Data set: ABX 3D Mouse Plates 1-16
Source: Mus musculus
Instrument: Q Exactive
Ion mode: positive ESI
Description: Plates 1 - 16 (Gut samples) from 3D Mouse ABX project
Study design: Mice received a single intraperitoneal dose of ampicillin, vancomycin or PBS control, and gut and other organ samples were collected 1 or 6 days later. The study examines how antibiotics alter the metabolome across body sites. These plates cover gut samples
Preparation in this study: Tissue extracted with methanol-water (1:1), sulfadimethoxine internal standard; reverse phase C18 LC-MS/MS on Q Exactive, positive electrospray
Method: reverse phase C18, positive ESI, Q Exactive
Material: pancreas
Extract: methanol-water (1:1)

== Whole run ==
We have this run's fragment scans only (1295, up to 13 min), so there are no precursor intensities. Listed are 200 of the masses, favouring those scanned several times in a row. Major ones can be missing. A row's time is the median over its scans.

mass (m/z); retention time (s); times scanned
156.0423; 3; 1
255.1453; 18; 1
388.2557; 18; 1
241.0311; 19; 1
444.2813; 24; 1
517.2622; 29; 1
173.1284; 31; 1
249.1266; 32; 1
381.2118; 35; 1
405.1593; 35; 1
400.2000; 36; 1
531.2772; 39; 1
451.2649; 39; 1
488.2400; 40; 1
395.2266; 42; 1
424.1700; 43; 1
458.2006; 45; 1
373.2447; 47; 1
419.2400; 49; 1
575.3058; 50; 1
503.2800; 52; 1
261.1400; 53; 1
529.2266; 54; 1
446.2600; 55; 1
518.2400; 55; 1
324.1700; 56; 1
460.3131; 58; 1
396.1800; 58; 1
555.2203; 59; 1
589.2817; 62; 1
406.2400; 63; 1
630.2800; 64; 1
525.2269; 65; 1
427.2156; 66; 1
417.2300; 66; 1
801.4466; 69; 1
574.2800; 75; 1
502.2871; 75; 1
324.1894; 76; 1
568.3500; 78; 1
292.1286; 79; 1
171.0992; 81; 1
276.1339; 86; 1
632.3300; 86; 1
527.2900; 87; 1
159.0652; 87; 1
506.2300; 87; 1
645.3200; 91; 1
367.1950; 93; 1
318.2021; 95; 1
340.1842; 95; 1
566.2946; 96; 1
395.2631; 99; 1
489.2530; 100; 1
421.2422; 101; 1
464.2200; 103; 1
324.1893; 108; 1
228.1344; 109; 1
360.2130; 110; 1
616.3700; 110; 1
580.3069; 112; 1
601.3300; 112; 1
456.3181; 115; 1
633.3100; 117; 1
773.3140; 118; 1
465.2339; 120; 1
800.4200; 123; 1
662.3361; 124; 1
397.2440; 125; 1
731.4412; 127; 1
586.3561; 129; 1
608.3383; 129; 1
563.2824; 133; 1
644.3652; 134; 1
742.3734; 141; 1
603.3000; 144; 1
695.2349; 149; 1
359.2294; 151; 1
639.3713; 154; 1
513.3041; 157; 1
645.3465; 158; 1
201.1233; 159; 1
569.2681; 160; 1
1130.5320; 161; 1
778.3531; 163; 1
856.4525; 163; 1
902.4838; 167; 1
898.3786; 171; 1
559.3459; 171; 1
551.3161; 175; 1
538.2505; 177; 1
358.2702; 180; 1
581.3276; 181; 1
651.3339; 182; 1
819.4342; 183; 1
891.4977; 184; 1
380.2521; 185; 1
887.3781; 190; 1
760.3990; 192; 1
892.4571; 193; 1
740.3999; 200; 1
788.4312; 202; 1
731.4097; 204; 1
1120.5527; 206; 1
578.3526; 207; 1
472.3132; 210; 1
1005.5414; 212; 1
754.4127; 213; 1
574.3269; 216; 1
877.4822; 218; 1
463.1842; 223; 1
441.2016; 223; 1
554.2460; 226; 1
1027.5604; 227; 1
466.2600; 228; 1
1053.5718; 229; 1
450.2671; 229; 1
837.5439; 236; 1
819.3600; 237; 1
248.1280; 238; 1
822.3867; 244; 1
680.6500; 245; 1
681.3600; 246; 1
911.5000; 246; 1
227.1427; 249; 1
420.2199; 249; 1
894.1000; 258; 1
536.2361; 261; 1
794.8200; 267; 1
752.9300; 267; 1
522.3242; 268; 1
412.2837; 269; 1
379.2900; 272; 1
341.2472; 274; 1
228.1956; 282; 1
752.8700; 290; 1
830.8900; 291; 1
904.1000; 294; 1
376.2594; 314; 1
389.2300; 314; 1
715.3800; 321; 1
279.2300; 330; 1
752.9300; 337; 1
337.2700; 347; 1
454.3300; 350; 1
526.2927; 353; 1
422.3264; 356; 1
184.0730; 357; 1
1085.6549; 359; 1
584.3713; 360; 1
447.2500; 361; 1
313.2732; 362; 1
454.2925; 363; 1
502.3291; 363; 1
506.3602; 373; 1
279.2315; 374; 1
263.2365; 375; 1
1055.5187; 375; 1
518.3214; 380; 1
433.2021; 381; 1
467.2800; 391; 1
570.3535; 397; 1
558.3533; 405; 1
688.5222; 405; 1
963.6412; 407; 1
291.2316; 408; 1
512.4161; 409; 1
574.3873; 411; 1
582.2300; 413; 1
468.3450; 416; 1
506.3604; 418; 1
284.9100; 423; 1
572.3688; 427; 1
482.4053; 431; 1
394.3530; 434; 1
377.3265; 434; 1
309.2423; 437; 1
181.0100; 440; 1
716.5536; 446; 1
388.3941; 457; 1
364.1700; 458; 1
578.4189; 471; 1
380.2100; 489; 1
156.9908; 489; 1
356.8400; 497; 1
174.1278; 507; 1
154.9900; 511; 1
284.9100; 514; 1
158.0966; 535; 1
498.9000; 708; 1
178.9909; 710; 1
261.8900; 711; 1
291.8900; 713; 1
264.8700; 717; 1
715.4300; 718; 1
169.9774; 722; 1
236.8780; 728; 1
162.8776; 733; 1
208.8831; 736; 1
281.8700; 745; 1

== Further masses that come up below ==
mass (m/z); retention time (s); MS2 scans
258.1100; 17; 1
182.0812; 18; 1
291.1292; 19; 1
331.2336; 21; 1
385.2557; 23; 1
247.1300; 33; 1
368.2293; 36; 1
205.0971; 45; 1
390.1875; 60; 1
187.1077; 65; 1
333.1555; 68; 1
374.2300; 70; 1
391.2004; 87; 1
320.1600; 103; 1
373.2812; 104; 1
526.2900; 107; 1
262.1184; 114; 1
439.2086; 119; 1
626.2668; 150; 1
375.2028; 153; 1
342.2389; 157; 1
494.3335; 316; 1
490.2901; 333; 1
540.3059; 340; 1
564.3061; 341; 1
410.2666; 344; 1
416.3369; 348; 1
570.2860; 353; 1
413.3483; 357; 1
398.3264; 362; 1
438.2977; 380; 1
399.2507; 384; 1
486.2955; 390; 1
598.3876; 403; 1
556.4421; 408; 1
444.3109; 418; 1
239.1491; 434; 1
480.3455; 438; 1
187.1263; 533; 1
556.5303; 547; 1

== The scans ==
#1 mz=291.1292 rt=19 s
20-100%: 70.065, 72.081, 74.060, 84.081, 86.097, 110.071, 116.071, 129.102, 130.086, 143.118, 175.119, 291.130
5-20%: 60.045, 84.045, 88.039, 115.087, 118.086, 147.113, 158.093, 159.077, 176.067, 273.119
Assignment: Tentatively Argininosuccinic acid, N=C(NCCCC(N)C(=O)O)NC(CC(=O)O)C(=O)O (C10H18N4O6, [M+H]+). Estimated probability 0.68. Likely class: Carboxylic acids and derivatives.
Possible structures for C10H18N4O6 [M+H]+ (probability): Argininosuccinic acid, N=C(NCCCC(N)C(=O)O)NC(CC(=O)O)C(=O)O 0.71; none of these 0.29
Assigned peaks: 60.045 C2H6NO+; 70.065 C4H8N+; 72.081 C4H10N+; 74.060 C3H8NO+; 84.045 C4H6NO+; 84.081 C5H10N+; 86.097 C5H12N+; 88.039 C3H6NO2+; 110.071 C5H8N3+ (C5H11NO6 lost); 115.087 C5H11N2O+ (C5H8N2O5 lost); 116.071 C5H10NO2+ (C5H9N3O4 lost); 118.086 C5H12NO2+ (C5H7N3O4 lost); 130.086 C6H12NO2+ (C4H7N3O4 lost); 143.118 C7H15N2O+ (C3H4N2O5 lost); 147.113 C6H15N2O2+ (C4H4N2O4 lost); 158.093 C6H12N3O2+ (C4H7NO4 lost); 159.077 C6H11N2O3+ (C4H8N2O3 lost); 175.119 C6H15N4O2+ (C4H4O4 lost); 176.067 C5H10N3O4+ (C5H9NO2 lost); 273.119 C10H17N4O5+ (H2O lost); 291.130 C10H19N4O6+ (precursor)

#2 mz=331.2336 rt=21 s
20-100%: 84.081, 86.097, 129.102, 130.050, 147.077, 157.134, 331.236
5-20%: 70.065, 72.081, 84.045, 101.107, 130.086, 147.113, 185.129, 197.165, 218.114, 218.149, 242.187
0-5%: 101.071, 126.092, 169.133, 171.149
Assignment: Tentatively Lys-Ala-Leu, CC(C)CC(NC(=O)C(C)NC(=O)C(N)CCCCN)C(=O)O or a related isomer (C15H30N4O4, [M+H]+). Estimated probability 0.52. Likely class: Polypeptides.
Assigned peaks: 70.065 C4H8N+; 72.081 C4H10N+; 84.045 C4H6NO+; 84.081 C5H10N+; 86.097 C5H12N+; 101.071 C4H9N2O+; 101.107 C5H13N2+; 130.050 C5H8NO3+; 130.086 C6H12NO2+; 147.077 C5H11N2O3+ (C10H20N2O lost); 147.113 C6H15N2O2+ (C9H16N2O2 lost); 157.134 C8H17N2O+ (C7H14N2O3 lost); 169.133 C9H17N2O+ (C6H14N2O3 lost); 171.149 C9H19N2O+ (C6H12N2O3 lost); 185.129 C9H17N2O2+ (C6H14N2O2 lost); 197.165 C11H21N2O+ (C4H10N2O3 lost); 218.114 C8H16N3O4+ (C7H15N lost); 218.149 C9H20N3O3+ (C6H11NO lost); 242.187 C12H24N3O2+ (C3H7NO2 lost); 331.236 C15H31N4O4+ (precursor)

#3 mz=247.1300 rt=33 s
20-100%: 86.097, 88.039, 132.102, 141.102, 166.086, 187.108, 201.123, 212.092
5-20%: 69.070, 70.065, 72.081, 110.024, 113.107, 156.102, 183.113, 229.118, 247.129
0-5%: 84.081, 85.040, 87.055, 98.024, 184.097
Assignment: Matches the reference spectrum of aspartylleucine. Formula C10H18N2O5, ion [M+H]+, structure CC(C)CC(NC(=O)C(N)CC(=O)O)C(=O)O. No standard was run, so an isomer is possible.
Assigned peaks: 69.070 C5H9+ (C5H10N2O5 lost); 70.065 C4H8N+ (C6H11NO5 lost); 72.081 C4H10N+ (C6H9NO5 lost); 84.081 C5H10N+ (C5H9NO5 lost); 85.040 C3H5N2O+ (C7H14O4 lost); 86.097 C5H12N+ (C5H7NO5 lost); 87.055 C3H7N2O+ (C7H12O4 lost); 88.039 C3H6NO2+ (C7H13NO3 lost); 98.024 C4H4NO2+ (C6H15NO3 lost); 110.024 C5H4NO2+; 113.107 C6H13N2+ (C4H6O5 lost); 132.102 C6H14NO2+ (C4H5NO3 lost); 141.102 C7H13N2O+ (C3H6O4 lost); 156.102 C8H14NO2+ (C2H5NO3 lost); 166.086 C9H12NO2+; 183.113 C9H15N2O2+ (CH2O2 + H2O lost); 184.097 C9H14NO3+ (CH5NO2 lost); 187.108 C8H15N2O3+ (C2H4O2 lost); 201.123 C9H17N2O3+ (CH2O2 lost); 212.092 C10H14NO4+ (H2O + NH3 lost); 229.118 C10H17N2O4+ (H2O lost); 247.129 C10H19N2O5+ (precursor)

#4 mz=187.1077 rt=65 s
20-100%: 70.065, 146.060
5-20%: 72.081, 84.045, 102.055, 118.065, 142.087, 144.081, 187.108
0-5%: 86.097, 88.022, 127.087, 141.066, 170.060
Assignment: Tentatively H-pro-ala-oh, CC(NC(=O)C1CCCN1)C(=O)O or a related isomer (C8H14N2O3, [M+H]+). Estimated probability 0.61.
Assigned peaks: 70.065 C4H8N+ (C4H7NO3 lost); 72.081 C4H10N+ (C4H5NO3 lost); 84.045 C4H6NO+ (C4H9NO2 lost); 102.055 C4H8NO2+ (C4H7NO lost); 141.066 C6H9N2O2+ (C2H6O lost); 142.087 C7H12NO2+ (CH3NO lost); 187.108 C8H15N2O3+ (precursor)

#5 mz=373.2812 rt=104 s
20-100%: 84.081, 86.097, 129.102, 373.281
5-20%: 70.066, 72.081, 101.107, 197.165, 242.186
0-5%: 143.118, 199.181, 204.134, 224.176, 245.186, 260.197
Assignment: Tentatively Lys-Ile-Leu, CCC(C)C(NC(=O)C(N)CCCCN)C(=O)NC(CC(C)C)C(=O)O or a related isomer (C18H36N4O4, [M+H]+). Estimated probability 0.52. Likely class: Polypeptides.
Assigned peaks: 70.066 C4H8N+; 72.081 C4H10N+; 84.081 C5H10N+; 86.097 C5H12N+; 101.107 C5H13N2+; 143.118 C7H15N2O+; 197.165 C11H21N2O+ (C7H16N2O3 lost); 242.186 C12H24N3O2+ (C6H13NO2 lost); 373.281 C18H37N4O4+ (precursor)

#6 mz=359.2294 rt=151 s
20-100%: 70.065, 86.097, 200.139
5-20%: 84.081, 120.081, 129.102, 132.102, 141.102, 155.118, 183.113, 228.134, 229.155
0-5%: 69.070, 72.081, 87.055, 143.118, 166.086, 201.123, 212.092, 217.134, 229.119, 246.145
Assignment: Tentatively Leu-Asn-Ile, CCC(C)C(NC(=O)C(CC(N)=O)NC(=O)C(N)CC(C)C)C(=O)O or a related isomer (C16H30N4O5, [M+H]+). Estimated probability 0.51.
Possible structures for C16H30N4O5 [M+H]+ (probability): Leu-Asn-Ile, CCC(C)C(NC(=O)C(CC(N)=O)NC(=O)C(N)CC(C)C)C(=O)O 0.17; Ile-Asn-Ile, CCC(C)C(N)C(=O)NC(CC(N)=O)C(=O)NC(C(=O)O)C(C)CC 0.12; Ile-Asn-Leu, CCC(C)C(N)C(=O)NC(CC(N)=O)C(=O)NC(CC(C)C)C(=O)O 0.07; Leu-Asn-Leu, CC(C)CC(N)C(=O)NC(CC(N)=O)C(=O)NC(CC(C)C)C(=O)O 0.06; none of these 0.58
Assigned peaks: 70.065 C4H8N+; 72.081 C4H10N+; 84.081 C5H10N+; 86.097 C5H12N+; 87.055 C3H7N2O+; 120.081 C8H10N+; 132.102 C6H14NO2+; 141.102 C7H13N2O+; 155.118 C8H15N2O+; 183.113 C9H15N2O2+ (C7H16N2O3 lost); 200.139 C9H18N3O2+ (C7H13NO3 lost); 201.123 C9H17N2O3+ (C7H14N2O2 lost); 212.092 C10H14NO4+ (C6H17N3O lost); 217.134 C13H17N2O+; 228.134 C10H18N3O3+ (C6H13NO2 lost); 229.119 C10H17N2O4+ (C6H14N2O lost); 229.155 C11H21N2O3+ (C5H10N2O2 lost); 246.145 C10H20N3O4+ (C6H11NO lost)

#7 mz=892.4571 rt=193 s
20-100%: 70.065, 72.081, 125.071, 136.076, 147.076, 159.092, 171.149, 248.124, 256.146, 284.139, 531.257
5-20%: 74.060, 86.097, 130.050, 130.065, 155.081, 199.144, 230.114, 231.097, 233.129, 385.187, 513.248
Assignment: [M+H]+ of C44H61N9O11; probably CC(C)C(N)C(=O)NC(C(=O)NC(Cc1ccc(O)cc1)C(=O)N1CCCC1C(=O)NC(Cc1c[nH]c2ccccc12)C(=O)NC(C(=O)NC(CCC(N)=O)C(=O)O)C(C)O)C(C)C or a near isomer. Estimated probability 0.77. Likely class: Polypeptides.
Assigned peaks: 70.065 C4H8N+; 72.081 C4H10N+; 74.060 C3H8NO+; 86.097 C5H12N+; 125.071 C6H9N2O+; 130.050 C5H8NO3+; 130.065 C9H8N+; 136.076 C8H10NO+; 147.076 C5H11N2O3+; 155.081 C7H11N2O2+; 159.092 C10H11N2+; 171.149 C9H19N2O+; 199.144 C10H19N2O2+; 231.097 C9H15N2O5+; 233.129 C13H17N2O2+; 248.124 C9H18N3O5+; 284.139 C16H18N3O2+

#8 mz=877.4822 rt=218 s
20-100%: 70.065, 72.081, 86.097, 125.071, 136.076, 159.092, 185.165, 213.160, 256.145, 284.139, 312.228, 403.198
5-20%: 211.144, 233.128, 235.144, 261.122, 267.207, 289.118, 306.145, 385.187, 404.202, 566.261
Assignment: [M+H]+ of C45H64N8O10; probably Spinorphin, CC(C)CC(N)C(=O)NC(C(=O)NC(C(=O)NC(Cc1ccc(O)cc1)C(=O)N1CCCC1C(=O)NC(Cc1c[nH]c2ccccc12)C(=O)NC(C(=O)O)C(C)O)C(C)C)C(C)C or a near isomer. Estimated probability 0.72. Likely class: Polypeptides.
Assigned peaks: 70.065 C4H8N+; 72.081 C4H10N+; 86.097 C5H12N+; 125.071 C6H9N2O+; 136.076 C8H10NO+; 159.092 C10H11N2+; 185.165 C10H21N2O+; 211.144 C11H19N2O2+; 213.160 C11H21N2O2+; 233.128 C13H17N2O2+; 235.144 C13H19N2O2+; 256.145 C15H18N3O+; 267.207 C15H27N2O2+; 284.139 C16H18N3O2+; 289.118 C15H17N2O4+; 306.145 C15H20N3O4+; 312.228 C16H30N3O3+; 566.261 C29H36N5O7+

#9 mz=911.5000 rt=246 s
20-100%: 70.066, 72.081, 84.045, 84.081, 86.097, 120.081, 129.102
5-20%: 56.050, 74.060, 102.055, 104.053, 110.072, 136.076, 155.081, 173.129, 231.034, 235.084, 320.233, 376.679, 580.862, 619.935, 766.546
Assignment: Tentatively CC(C)CC(N)C(=O)NC(CC(C)C)C(=O)NC(C(=O)NC(C(=O)NC(Cc1ccc(O)cc1)C(=O)N1CCCC1C(=O)NC(Cc1c[nH]c2ccccc12)C(=O)O)C(C)C)C(C)C or a related isomer (C47H68N8O9, [M+Na]+). Another ion of the same compound would help confirm this. Estimated probability 0.57.
Assigned peaks: 56.050 C3H6N+; 70.066 C4H8N+; 72.081 C4H10N+; 74.060 C3H8NO+; 84.045 C4H6NO+; 84.081 C5H10N+; 86.097 C5H12N+; 102.055 C4H8NO2+; 110.072 C5H8N3+; 120.081 C8H10N+; 136.076 C8H10NO+; 155.081 C7H11N2O2+; 173.129 C8H17N2O2+; 235.084 C13H12N2NaO+; 320.233 C18H30N3O2+

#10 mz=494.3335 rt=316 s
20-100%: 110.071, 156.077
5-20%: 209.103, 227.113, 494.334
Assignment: Tentatively CCCCCCCCCCCCCC(=O)NCC(=O)NC(C)C(=O)NC(Cc1cnc[nH]1)C(=O)O or a related isomer (C25H43N5O5, [M+H]+). Estimated probability 0.66. Likely class: Polypeptides.
Assigned peaks: 110.071 C5H8N3+; 156.077 C6H10N3O2+; 209.103 C9H13N4O2+; 494.334 C25H44N5O5+ (precursor)

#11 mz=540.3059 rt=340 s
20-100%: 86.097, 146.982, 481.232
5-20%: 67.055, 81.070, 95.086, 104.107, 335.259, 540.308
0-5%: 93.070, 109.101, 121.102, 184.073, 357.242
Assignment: A weak lead: LPC 18:3, C26H48NO7P, [M+Na]+. Estimated probability 0.64.
Assigned peaks: 67.055 C5H7+; 81.070 C6H9+; 86.097 C5H12N+; 95.086 C7H11+; 104.107 C5H14NO+; 146.982 C2H5NaO4P+; 335.259 C21H35O3+; 481.232 C23H39NaO7P+ (C3H9N lost); 540.308 C26H48NNaO7P+ (precursor)

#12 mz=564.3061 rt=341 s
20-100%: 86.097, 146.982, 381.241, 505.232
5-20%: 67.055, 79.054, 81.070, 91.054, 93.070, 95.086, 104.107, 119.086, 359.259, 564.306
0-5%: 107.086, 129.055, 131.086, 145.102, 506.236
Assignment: Probably LPC 20:5, C28H48NO7P, as [M+Na]+. Estimated probability 0.81.
Assigned peaks: 67.055 C5H7+; 79.054 C6H7+; 81.070 C6H9+; 86.097 C5H12N+; 91.054 C7H7+; 93.070 C7H9+; 95.086 C7H11+; 104.107 C5H14NO+; 107.086 C8H11+; 119.086 C9H11+; 129.055 C6H9O3+; 131.086 C10H11+; 145.102 C11H13+; 146.982 C2H5NaO4P+; 359.259 C23H35O3+; 505.232 C25H39NaO7P+ (C3H9N lost); 564.306 C28H48NNaO7P+ (precursor)

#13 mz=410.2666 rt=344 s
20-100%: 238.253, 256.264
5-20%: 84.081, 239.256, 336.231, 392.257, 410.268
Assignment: Lipid LPE O-14:1 (C19H40NO6P, [M+H]+); chains and positions are not fixed. Estimated probability 0.94.
Assigned peaks: 84.081 C5H10N+; 238.253 C16H32N+ (C3H9O6P lost); 256.264 C16H34NO+ (C3H7O5P lost); 336.231 C16H35NO4P+ (C3H6O2 lost); 392.257 C19H39NO5P+ (H2O lost); 410.268 C19H41NO6P+ (precursor)

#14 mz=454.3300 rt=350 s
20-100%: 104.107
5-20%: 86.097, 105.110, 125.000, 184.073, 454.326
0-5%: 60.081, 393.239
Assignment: Probably LPC O-14:0, C22H48NO6P, as [M+H]+. Estimated probability 0.80.
Assigned peaks: 86.097 C5H12N+; 104.107 C5H14NO+; 125.000 C2H6O4P+; 184.073 C5H15NO4P+; 454.326 C22H49NO6P+ (precursor)

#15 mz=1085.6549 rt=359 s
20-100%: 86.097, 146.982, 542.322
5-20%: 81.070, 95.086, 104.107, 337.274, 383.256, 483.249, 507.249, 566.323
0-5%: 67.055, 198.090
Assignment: A weak lead: LPC 19:3, C27H50NO7P, [2M+Na]+. Another ion of the same compound would help confirm this. Estimated probability 0.59.
Assigned peaks: 81.070 C6H9+; 86.097 C5H12N+; 95.086 C7H11+; 104.107 C5H14NO+; 146.982 C2H5NaO4P+

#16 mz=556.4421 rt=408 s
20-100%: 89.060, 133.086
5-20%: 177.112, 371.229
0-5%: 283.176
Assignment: [M+NH4]+ of C28H58O9; probably Octaethylene glycol monododecyl ether, CCCCCCCCCCCCOCCOCCOCCOCCOCCOCCOCCOCCO or a near isomer. Estimated probability 0.75. Likely class: Organooxygen compounds.
Assigned peaks: 89.060 C4H9O2+; 133.086 C6H13O3+; 177.112 C8H17O4+; 371.229 C16H35O9+ (C12H27N lost)

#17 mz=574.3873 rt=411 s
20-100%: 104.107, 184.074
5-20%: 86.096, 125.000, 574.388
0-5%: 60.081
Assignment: [M+H]+ of LPC 22:3, C30H56NO7P (rule-based lipid annotation).
Assigned peaks: 86.096 C5H12N+; 104.107 C5H14NO+; 125.000 C2H6O4P+; 184.074 C5H15NO4P+; 574.388 C30H57NO7P+ (precursor)

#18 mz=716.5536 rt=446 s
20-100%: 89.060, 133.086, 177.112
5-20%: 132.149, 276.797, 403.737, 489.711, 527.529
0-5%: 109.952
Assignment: Tentatively CCCCCCCCCCCCCCOCCOCCOCCOCCOCCOCCOCCOCCOCCOCCOCCO or a related isomer (C36H74O12, [M+NH4]+). Estimated probability 0.60. Likely class: Organooxygen compounds.
Assigned peaks: 89.060 C4H9O2+; 133.086 C6H13O3+; 177.112 C8H17O4+

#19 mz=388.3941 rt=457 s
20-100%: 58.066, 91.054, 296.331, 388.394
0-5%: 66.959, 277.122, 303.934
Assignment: [M]+ of C27H50N: N-Benzyldimethylstearyl ammonium, CCCCCCCCCCCCCCCCCC[N+](C)(C)Cc1ccccc1, or an isomer much like it. Estimated probability 0.97. Likely class: Benzene and substituted derivatives.
Assigned peaks: 58.066 C3H8N+; 91.054 C7H7+; 296.331 C20H42N+ (C7H8 lost); 388.394 C27H50N+ (precursor)

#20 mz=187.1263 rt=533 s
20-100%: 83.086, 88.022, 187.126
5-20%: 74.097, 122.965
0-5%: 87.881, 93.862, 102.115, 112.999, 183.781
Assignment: Tentatively 3-cyclohexyl-1,1-dimethylthiourea, CN(C)C(=S)NC1CCCCC1 (C9H18N2S, [M+H]+). Estimated probability 0.62.
Possible structures for C9H18N2S [M+H]+ (probability): 3-cyclohexyl-1,1-dimethylthiourea, CN(C)C(=S)NC1CCCCC1 0.62; none of these 0.38
Assigned peaks: 74.097 C4H12N+ (C5H7NS lost); 83.086 C6H11+ (C3H8N2S lost); 88.022 C3H6NS+ (C6H13N lost); 187.126 C9H19N2S+ (precursor)

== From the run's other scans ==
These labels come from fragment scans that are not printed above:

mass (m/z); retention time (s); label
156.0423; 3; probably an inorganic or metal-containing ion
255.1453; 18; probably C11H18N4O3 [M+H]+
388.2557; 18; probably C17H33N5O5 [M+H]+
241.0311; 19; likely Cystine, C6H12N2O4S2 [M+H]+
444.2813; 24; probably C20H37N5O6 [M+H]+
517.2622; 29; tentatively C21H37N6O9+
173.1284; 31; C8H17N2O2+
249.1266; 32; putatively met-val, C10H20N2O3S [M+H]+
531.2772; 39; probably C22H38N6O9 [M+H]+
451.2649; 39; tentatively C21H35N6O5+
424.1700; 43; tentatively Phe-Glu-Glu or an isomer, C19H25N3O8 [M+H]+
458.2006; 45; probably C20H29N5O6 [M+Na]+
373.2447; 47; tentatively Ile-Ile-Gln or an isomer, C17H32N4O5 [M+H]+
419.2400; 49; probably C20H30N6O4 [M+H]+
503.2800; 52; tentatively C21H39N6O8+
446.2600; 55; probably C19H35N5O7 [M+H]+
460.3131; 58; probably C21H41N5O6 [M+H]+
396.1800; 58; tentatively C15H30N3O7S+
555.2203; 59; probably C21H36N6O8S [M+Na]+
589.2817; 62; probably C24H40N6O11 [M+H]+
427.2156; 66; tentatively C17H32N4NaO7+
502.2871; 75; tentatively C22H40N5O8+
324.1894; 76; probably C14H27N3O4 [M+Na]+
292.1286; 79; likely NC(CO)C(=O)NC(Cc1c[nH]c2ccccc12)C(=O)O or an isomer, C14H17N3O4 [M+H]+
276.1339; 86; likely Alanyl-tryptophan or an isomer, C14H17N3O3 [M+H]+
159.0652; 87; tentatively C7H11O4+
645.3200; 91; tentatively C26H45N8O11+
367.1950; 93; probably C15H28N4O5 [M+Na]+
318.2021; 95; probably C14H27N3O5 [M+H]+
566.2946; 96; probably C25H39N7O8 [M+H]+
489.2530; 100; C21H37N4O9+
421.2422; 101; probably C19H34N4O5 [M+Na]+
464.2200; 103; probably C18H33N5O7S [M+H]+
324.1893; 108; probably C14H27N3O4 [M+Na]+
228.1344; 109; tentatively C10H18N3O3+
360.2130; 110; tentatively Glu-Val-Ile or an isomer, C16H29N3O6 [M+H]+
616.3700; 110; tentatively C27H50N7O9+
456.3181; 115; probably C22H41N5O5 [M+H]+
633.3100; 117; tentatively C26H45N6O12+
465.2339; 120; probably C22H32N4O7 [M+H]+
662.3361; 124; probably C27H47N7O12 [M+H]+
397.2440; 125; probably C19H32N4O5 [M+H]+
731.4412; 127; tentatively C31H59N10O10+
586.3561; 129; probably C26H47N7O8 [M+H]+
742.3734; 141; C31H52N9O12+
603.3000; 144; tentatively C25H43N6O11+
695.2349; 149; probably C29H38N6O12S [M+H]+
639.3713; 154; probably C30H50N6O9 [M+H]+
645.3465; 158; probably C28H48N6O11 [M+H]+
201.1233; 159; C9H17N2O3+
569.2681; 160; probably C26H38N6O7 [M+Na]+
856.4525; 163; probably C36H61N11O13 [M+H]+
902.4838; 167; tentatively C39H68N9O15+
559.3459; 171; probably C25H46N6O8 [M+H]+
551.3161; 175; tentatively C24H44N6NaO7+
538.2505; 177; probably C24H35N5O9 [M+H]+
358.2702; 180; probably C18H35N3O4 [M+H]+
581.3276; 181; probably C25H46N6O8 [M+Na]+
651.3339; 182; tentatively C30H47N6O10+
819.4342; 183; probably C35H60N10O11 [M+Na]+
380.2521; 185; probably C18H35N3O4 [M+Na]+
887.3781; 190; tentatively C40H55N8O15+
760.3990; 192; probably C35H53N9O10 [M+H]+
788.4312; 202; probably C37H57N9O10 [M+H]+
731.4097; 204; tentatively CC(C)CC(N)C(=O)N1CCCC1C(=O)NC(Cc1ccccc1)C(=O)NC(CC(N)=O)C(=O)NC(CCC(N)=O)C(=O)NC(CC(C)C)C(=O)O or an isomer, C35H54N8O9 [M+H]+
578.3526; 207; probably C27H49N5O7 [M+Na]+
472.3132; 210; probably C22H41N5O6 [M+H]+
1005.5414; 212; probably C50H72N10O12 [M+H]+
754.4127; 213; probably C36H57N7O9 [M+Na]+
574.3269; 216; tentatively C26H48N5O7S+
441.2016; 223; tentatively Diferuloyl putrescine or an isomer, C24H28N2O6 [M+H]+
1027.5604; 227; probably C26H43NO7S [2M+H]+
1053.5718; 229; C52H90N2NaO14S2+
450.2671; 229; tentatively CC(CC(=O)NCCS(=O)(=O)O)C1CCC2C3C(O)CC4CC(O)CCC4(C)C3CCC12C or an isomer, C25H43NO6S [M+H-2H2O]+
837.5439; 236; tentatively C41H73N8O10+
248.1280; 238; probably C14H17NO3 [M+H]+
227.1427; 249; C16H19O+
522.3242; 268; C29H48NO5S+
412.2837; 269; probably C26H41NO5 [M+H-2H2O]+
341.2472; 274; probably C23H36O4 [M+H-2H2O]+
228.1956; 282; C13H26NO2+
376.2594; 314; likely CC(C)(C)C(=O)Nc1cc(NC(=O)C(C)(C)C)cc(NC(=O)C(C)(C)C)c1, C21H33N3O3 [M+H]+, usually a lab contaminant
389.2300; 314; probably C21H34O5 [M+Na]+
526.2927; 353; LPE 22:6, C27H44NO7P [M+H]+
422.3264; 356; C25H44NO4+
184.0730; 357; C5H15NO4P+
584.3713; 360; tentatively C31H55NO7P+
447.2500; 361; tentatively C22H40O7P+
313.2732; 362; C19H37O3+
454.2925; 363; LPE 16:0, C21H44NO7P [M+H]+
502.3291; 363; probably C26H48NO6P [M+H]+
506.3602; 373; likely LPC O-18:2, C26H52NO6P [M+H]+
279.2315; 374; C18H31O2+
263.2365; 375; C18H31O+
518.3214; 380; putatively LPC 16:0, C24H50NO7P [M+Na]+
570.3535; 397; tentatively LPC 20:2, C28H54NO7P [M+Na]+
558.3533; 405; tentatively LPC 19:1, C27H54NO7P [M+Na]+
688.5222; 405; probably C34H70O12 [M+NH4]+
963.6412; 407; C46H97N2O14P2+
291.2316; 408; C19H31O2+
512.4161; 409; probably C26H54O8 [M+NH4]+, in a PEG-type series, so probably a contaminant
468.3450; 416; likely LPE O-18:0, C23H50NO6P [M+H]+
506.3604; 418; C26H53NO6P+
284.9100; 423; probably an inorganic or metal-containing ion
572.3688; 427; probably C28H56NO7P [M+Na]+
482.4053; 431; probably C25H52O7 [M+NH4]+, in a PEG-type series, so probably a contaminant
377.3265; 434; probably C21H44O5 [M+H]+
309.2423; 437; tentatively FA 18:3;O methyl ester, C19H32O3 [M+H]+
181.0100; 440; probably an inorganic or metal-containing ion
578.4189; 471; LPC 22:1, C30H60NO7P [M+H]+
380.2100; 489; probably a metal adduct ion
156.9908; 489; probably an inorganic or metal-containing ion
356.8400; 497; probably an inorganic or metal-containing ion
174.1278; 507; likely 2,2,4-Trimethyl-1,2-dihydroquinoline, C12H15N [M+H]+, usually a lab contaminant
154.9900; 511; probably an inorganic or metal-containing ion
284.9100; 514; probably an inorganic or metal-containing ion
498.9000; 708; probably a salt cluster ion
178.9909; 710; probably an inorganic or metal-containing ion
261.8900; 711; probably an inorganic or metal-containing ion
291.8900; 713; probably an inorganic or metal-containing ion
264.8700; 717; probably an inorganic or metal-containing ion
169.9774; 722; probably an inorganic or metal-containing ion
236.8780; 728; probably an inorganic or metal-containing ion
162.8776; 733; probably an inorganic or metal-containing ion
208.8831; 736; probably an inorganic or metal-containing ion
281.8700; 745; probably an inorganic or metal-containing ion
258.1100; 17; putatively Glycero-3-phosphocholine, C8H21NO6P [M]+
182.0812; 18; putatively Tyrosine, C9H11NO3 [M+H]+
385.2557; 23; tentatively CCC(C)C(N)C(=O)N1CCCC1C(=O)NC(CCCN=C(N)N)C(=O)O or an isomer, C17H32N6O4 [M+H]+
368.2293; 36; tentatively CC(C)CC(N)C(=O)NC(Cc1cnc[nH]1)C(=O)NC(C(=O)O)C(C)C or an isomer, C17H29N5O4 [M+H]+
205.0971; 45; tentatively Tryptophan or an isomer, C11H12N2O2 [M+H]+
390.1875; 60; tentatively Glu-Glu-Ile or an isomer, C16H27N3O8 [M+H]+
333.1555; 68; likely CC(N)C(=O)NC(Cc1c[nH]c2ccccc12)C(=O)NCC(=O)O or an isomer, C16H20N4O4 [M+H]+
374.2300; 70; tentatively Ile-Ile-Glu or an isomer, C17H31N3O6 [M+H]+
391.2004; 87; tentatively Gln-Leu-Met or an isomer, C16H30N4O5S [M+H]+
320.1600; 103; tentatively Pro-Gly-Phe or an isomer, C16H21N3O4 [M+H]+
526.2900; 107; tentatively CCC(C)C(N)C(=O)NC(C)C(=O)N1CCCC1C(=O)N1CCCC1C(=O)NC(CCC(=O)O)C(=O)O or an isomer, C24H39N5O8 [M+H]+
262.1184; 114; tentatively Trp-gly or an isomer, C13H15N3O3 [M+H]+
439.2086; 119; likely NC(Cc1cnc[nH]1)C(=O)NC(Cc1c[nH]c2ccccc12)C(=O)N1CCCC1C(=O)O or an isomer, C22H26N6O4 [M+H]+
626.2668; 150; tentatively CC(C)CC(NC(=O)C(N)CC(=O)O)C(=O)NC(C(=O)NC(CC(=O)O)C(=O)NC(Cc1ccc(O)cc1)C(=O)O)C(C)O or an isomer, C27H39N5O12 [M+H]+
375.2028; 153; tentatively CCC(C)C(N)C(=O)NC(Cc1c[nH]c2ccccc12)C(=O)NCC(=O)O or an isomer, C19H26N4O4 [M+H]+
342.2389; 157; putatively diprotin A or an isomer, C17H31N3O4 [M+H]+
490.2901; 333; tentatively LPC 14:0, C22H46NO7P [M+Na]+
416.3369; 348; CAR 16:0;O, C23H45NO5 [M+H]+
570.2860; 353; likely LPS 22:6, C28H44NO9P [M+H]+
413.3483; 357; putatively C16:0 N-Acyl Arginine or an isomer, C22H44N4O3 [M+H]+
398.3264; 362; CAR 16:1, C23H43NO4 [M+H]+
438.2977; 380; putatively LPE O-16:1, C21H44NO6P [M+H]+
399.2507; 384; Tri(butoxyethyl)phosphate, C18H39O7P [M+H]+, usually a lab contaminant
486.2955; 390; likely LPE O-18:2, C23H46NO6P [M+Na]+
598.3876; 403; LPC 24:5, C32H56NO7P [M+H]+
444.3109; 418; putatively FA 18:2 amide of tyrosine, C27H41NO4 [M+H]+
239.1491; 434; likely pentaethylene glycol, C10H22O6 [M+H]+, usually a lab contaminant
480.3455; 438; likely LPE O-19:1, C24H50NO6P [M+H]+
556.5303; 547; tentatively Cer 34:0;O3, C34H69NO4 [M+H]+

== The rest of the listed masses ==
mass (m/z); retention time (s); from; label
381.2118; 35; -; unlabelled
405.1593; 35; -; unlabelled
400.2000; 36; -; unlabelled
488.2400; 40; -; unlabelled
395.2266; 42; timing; probably [M+Na]+ of the molecule that gives 373.2447 (tentatively Ile-Ile-Gln or an isomer)
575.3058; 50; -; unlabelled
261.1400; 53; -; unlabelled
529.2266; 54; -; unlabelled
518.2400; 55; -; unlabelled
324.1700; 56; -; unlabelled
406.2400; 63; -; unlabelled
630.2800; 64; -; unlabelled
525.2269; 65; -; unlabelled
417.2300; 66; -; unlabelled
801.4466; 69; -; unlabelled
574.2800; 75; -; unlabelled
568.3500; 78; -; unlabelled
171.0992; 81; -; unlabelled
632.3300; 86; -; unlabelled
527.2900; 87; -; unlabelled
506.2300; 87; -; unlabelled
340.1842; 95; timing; probably [M+Na]+ of the molecule that gives 318.2021 (C14H27N3O5)
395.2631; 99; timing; probably [M+Na]+ of the molecule that gives 373.2812 (tentatively Lys-Ile-Leu or an isomer)
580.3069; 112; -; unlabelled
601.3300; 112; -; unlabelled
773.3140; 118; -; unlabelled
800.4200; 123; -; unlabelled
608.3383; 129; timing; probably [M+Na]+ of the molecule that gives 586.3561 (C26H47N7O8)
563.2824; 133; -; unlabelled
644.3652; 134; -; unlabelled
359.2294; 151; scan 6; tentatively Leu-Asn-Ile or an isomer, C16H30N4O5 [M+H]+
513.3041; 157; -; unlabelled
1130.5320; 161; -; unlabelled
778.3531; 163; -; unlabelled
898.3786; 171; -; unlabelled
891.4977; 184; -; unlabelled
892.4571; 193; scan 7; likely CC(C)C(N)C(=O)NC(C(=O)NC(Cc1ccc(O)cc1)C(=O)N1CCCC1C(=O)NC(Cc1c[nH]c2ccccc12)C(=O)NC(C(=O)NC(CCC(N)=O)C(=O)O)C(C)O)C(C)C or an isomer, C44H61N9O11 [M+H]+
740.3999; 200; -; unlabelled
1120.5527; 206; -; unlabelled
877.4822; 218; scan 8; likely Spinorphin or an isomer, C45H64N8O10 [M+H]+
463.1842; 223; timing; probably [M+Na]+ of the molecule that gives 441.2016 (tentatively Diferuloyl putrescine or an isomer)
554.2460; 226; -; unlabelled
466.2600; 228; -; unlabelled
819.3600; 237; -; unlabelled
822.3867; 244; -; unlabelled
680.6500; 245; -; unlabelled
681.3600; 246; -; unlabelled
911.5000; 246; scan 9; tentatively CC(C)CC(N)C(=O)NC(CC(C)C)C(=O)NC(C(=O)NC(C(=O)NC(Cc1ccc(O)cc1)C(=O)N1CCCC1C(=O)NC(Cc1c[nH]c2ccccc12)C(=O)O)C(C)C)C(C)C or an isomer, C47H68N8O9 [M+Na]+
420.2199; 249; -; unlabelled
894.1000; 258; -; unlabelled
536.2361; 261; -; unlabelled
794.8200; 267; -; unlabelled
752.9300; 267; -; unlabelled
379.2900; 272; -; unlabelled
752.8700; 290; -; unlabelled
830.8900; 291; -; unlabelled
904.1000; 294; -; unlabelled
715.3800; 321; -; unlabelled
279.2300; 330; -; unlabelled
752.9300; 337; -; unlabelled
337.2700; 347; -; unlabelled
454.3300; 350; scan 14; likely LPC O-14:0, C22H48NO6P [M+H]+
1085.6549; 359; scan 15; tentatively LPC 19:3, C27H50NO7P [2M+Na]+
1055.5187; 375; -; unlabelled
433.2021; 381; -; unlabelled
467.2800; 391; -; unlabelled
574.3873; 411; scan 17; LPC 22:3, C30H56NO7P [M+H]+
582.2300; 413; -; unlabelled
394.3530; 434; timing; probably [M+NH4]+ of the molecule that gives 377.3265 (C21H44O5)
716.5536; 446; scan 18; tentatively CCCCCCCCCCCCCCOCCOCCOCCOCCOCCOCCOCCOCCOCCOCCOCCO or an isomer, C36H74O12 [M+NH4]+, usually a lab contaminant
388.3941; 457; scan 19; N-Benzyldimethylstearyl ammonium or an isomer, C27H50N [M]+, usually a lab contaminant
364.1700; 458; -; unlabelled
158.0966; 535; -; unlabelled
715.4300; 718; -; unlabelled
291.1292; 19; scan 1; tentatively Argininosuccinic acid, C10H18N4O6 [M+H]+
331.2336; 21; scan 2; tentatively Lys-Ala-Leu or an isomer, C15H30N4O4 [M+H]+
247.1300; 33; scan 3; putatively aspartylleucine or an isomer, C10H18N2O5 [M+H]+
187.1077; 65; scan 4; tentatively H-pro-ala-oh or an isomer, C8H14N2O3 [M+H]+
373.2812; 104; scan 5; tentatively Lys-Ile-Leu or an isomer, C18H36N4O4 [M+H]+
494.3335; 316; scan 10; tentatively CCCCCCCCCCCCCC(=O)NCC(=O)NC(C)C(=O)NC(Cc1cnc[nH]1)C(=O)O or an isomer, C25H43N5O5 [M+H]+
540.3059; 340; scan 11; tentatively LPC 18:3, C26H48NO7P [M+Na]+
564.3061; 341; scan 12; likely LPC 20:5, C28H48NO7P [M+Na]+
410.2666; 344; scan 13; LPE O-14:1, C19H40NO6P [M+H]+
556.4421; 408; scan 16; likely Octaethylene glycol monododecyl ether or an isomer, C28H58O9 [M+NH4]+, usually a lab contaminant
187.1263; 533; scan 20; tentatively 3-cyclohexyl-1,1-dimethylthiourea, C9H18N2S [M+H]+

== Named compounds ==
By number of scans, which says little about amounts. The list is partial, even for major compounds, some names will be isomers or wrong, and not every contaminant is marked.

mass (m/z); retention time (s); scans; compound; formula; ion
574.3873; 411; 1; LPC 22:3; C30H56NO7P; [M+H]+
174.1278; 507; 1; likely 2,2,4-Trimethyl-1,2-dihydroquinoline, usually a lab contaminant; C12H15N; [M+H]+
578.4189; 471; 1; LPC 22:1; C30H60NO7P; [M+H]+
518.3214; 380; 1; putatively LPC 16:0; C24H50NO7P; [M+Na]+
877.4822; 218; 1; likely Spinorphin or an isomer; C45H64N8O10; [M+H]+
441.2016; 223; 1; tentatively Diferuloyl putrescine or an isomer; C24H28N2O6; [M+H]+
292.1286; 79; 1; likely NC(CO)C(=O)NC(Cc1c[nH]c2ccccc12)C(=O)O or an isomer; C14H17N3O4; [M+H]+
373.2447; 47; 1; tentatively Ile-Ile-Gln or an isomer; C17H32N4O5; [M+H]+
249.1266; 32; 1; putatively met-val; C10H20N2O3S; [M+H]+
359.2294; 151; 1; tentatively Leu-Asn-Ile or an isomer; C16H30N4O5; [M+H]+
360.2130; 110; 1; tentatively Glu-Val-Ile or an isomer; C16H29N3O6; [M+H]+
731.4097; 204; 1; tentatively CC(C)CC(N)C(=O)N1CCCC1C(=O)NC(Cc1ccccc1)C(=O)NC(CC(N)=O)C(=O)NC(CCC(N)=O)C(=O)NC(CC(C)C)C(=O)O or an isomer; C35H54N8O9; [M+H]+
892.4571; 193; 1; likely CC(C)C(N)C(=O)NC(C(=O)NC(Cc1ccc(O)cc1)C(=O)N1CCCC1C(=O)NC(Cc1c[nH]c2ccccc12)C(=O)NC(C(=O)NC(CCC(N)=O)C(=O)O)C(C)O)C(C)C or an isomer; C44H61N9O11; [M+H]+
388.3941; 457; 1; N-Benzyldimethylstearyl ammonium or an isomer, usually a lab contaminant; C27H50N; [M]+
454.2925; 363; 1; LPE 16:0; C21H44NO7P; [M+H]+
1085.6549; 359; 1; tentatively LPC 19:3; C27H50NO7P; [2M+Na]+
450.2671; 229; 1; tentatively CC(CC(=O)NCCS(=O)(=O)O)C1CCC2C3C(O)CC4CC(O)CCC4(C)C3CCC12C or an isomer; C25H43NO6S; [M+H-2H2O]+
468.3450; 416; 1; likely LPE O-18:0; C23H50NO6P; [M+H]+
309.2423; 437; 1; tentatively FA 18:3;O methyl ester; C19H32O3; [M+H]+
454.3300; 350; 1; likely LPC O-14:0; C22H48NO6P; [M+H]+
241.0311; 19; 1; likely Cystine; C6H12N2O4S2; [M+H]+
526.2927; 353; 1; LPE 22:6; C27H44NO7P; [M+H]+
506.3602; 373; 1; likely LPC O-18:2; C26H52NO6P; [M+H]+
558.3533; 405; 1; tentatively LPC 19:1; C27H54NO7P; [M+Na]+
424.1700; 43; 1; tentatively Phe-Glu-Glu or an isomer; C19H25N3O8; [M+H]+
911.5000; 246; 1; tentatively CC(C)CC(N)C(=O)NC(CC(C)C)C(=O)NC(C(=O)NC(C(=O)NC(Cc1ccc(O)cc1)C(=O)N1CCCC1C(=O)NC(Cc1c[nH]c2ccccc12)C(=O)O)C(C)C)C(C)C or an isomer; C47H68N8O9; [M+Na]+
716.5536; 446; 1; tentatively CCCCCCCCCCCCCCOCCOCCOCCOCCOCCOCCOCCOCCOCCOCCOCCO or an isomer, usually a lab contaminant; C36H74O12; [M+NH4]+
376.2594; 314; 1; likely CC(C)(C)C(=O)Nc1cc(NC(=O)C(C)(C)C)cc(NC(=O)C(C)(C)C)c1, usually a lab contaminant; C21H33N3O3; [M+H]+
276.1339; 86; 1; likely Alanyl-tryptophan or an isomer; C14H17N3O3; [M+H]+
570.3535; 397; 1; tentatively LPC 20:2; C28H54NO7P; [M+Na]+
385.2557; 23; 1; tentatively CCC(C)C(N)C(=O)N1CCCC1C(=O)NC(CCCN=C(N)N)C(=O)O or an isomer; C17H32N6O4; [M+H]+
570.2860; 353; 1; likely LPS 22:6; C28H44NO9P; [M+H]+
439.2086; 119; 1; likely NC(Cc1cnc[nH]1)C(=O)NC(Cc1c[nH]c2ccccc12)C(=O)N1CCCC1C(=O)O or an isomer; C22H26N6O4; [M+H]+
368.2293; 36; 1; tentatively CC(C)CC(N)C(=O)NC(Cc1cnc[nH]1)C(=O)NC(C(=O)O)C(C)C or an isomer; C17H29N5O4; [M+H]+
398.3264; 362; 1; CAR 16:1; C23H43NO4; [M+H]+
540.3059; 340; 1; tentatively LPC 18:3; C26H48NO7P; [M+Na]+
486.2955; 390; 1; likely LPE O-18:2; C23H46NO6P; [M+Na]+
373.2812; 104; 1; tentatively Lys-Ile-Leu or an isomer; C18H36N4O4; [M+H]+
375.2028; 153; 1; tentatively CCC(C)C(N)C(=O)NC(Cc1c[nH]c2ccccc12)C(=O)NCC(=O)O or an isomer; C19H26N4O4; [M+H]+
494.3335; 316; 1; tentatively CCCCCCCCCCCCCC(=O)NCC(=O)NC(C)C(=O)NC(Cc1cnc[nH]1)C(=O)O or an isomer; C25H43N5O5; [M+H]+
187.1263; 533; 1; tentatively 3-cyclohexyl-1,1-dimethylthiourea; C9H18N2S; [M+H]+
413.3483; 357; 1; putatively C16:0 N-Acyl Arginine or an isomer; C22H44N4O3; [M+H]+
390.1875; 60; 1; tentatively Glu-Glu-Ile or an isomer; C16H27N3O8; [M+H]+
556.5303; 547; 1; tentatively Cer 34:0;O3; C34H69NO4; [M+H]+
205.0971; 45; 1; tentatively Tryptophan or an isomer; C11H12N2O2; [M+H]+
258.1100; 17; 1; putatively Glycero-3-phosphocholine; C8H21NO6P; [M]+
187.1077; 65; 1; tentatively H-pro-ala-oh or an isomer; C8H14N2O3; [M+H]+
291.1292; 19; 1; tentatively Argininosuccinic acid; C10H18N4O6; [M+H]+
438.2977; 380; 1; putatively LPE O-16:1; C21H44NO6P; [M+H]+
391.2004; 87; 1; tentatively Gln-Leu-Met or an isomer; C16H30N4O5S; [M+H]+
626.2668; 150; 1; tentatively CC(C)CC(NC(=O)C(N)CC(=O)O)C(=O)NC(C(=O)NC(CC(=O)O)C(=O)NC(Cc1ccc(O)cc1)C(=O)O)C(C)O or an isomer; C27H39N5O12; [M+H]+
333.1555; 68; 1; likely CC(N)C(=O)NC(Cc1c[nH]c2ccccc12)C(=O)NCC(=O)O or an isomer; C16H20N4O4; [M+H]+
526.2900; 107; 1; tentatively CCC(C)C(N)C(=O)NC(C)C(=O)N1CCCC1C(=O)N1CCCC1C(=O)NC(CCC(=O)O)C(=O)O or an isomer; C24H39N5O8; [M+H]+
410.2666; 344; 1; LPE O-14:1; C19H40NO6P; [M+H]+
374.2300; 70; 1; tentatively Ile-Ile-Glu or an isomer; C17H31N3O6; [M+H]+
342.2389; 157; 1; putatively diprotin A or an isomer; C17H31N3O4; [M+H]+
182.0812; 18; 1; putatively Tyrosine; C9H11NO3; [M+H]+
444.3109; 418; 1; putatively FA 18:2 amide of tyrosine; C27H41NO4; [M+H]+
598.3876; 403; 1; LPC 24:5; C32H56NO7P; [M+H]+
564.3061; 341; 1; likely LPC 20:5; C28H48NO7P; [M+Na]+
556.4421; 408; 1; likely Octaethylene glycol monododecyl ether or an isomer, usually a lab contaminant; C28H58O9; [M+NH4]+
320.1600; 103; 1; tentatively Pro-Gly-Phe or an isomer; C16H21N3O4; [M+H]+
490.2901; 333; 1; tentatively LPC 14:0; C22H46NO7P; [M+Na]+
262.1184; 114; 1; tentatively Trp-gly or an isomer; C13H15N3O3; [M+H]+
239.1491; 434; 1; likely pentaethylene glycol, usually a lab contaminant; C10H22O6; [M+H]+
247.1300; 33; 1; putatively aspartylleucine or an isomer; C10H18N2O5; [M+H]+
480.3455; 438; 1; likely LPE O-19:1; C24H50NO6P; [M+H]+
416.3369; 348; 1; CAR 16:0;O; C23H45NO5; [M+H]+
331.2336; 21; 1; tentatively Lys-Ala-Leu or an isomer; C15H30N4O4; [M+H]+
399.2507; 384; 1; Tri(butoxyethyl)phosphate, usually a lab contaminant; C18H39O7P; [M+H]+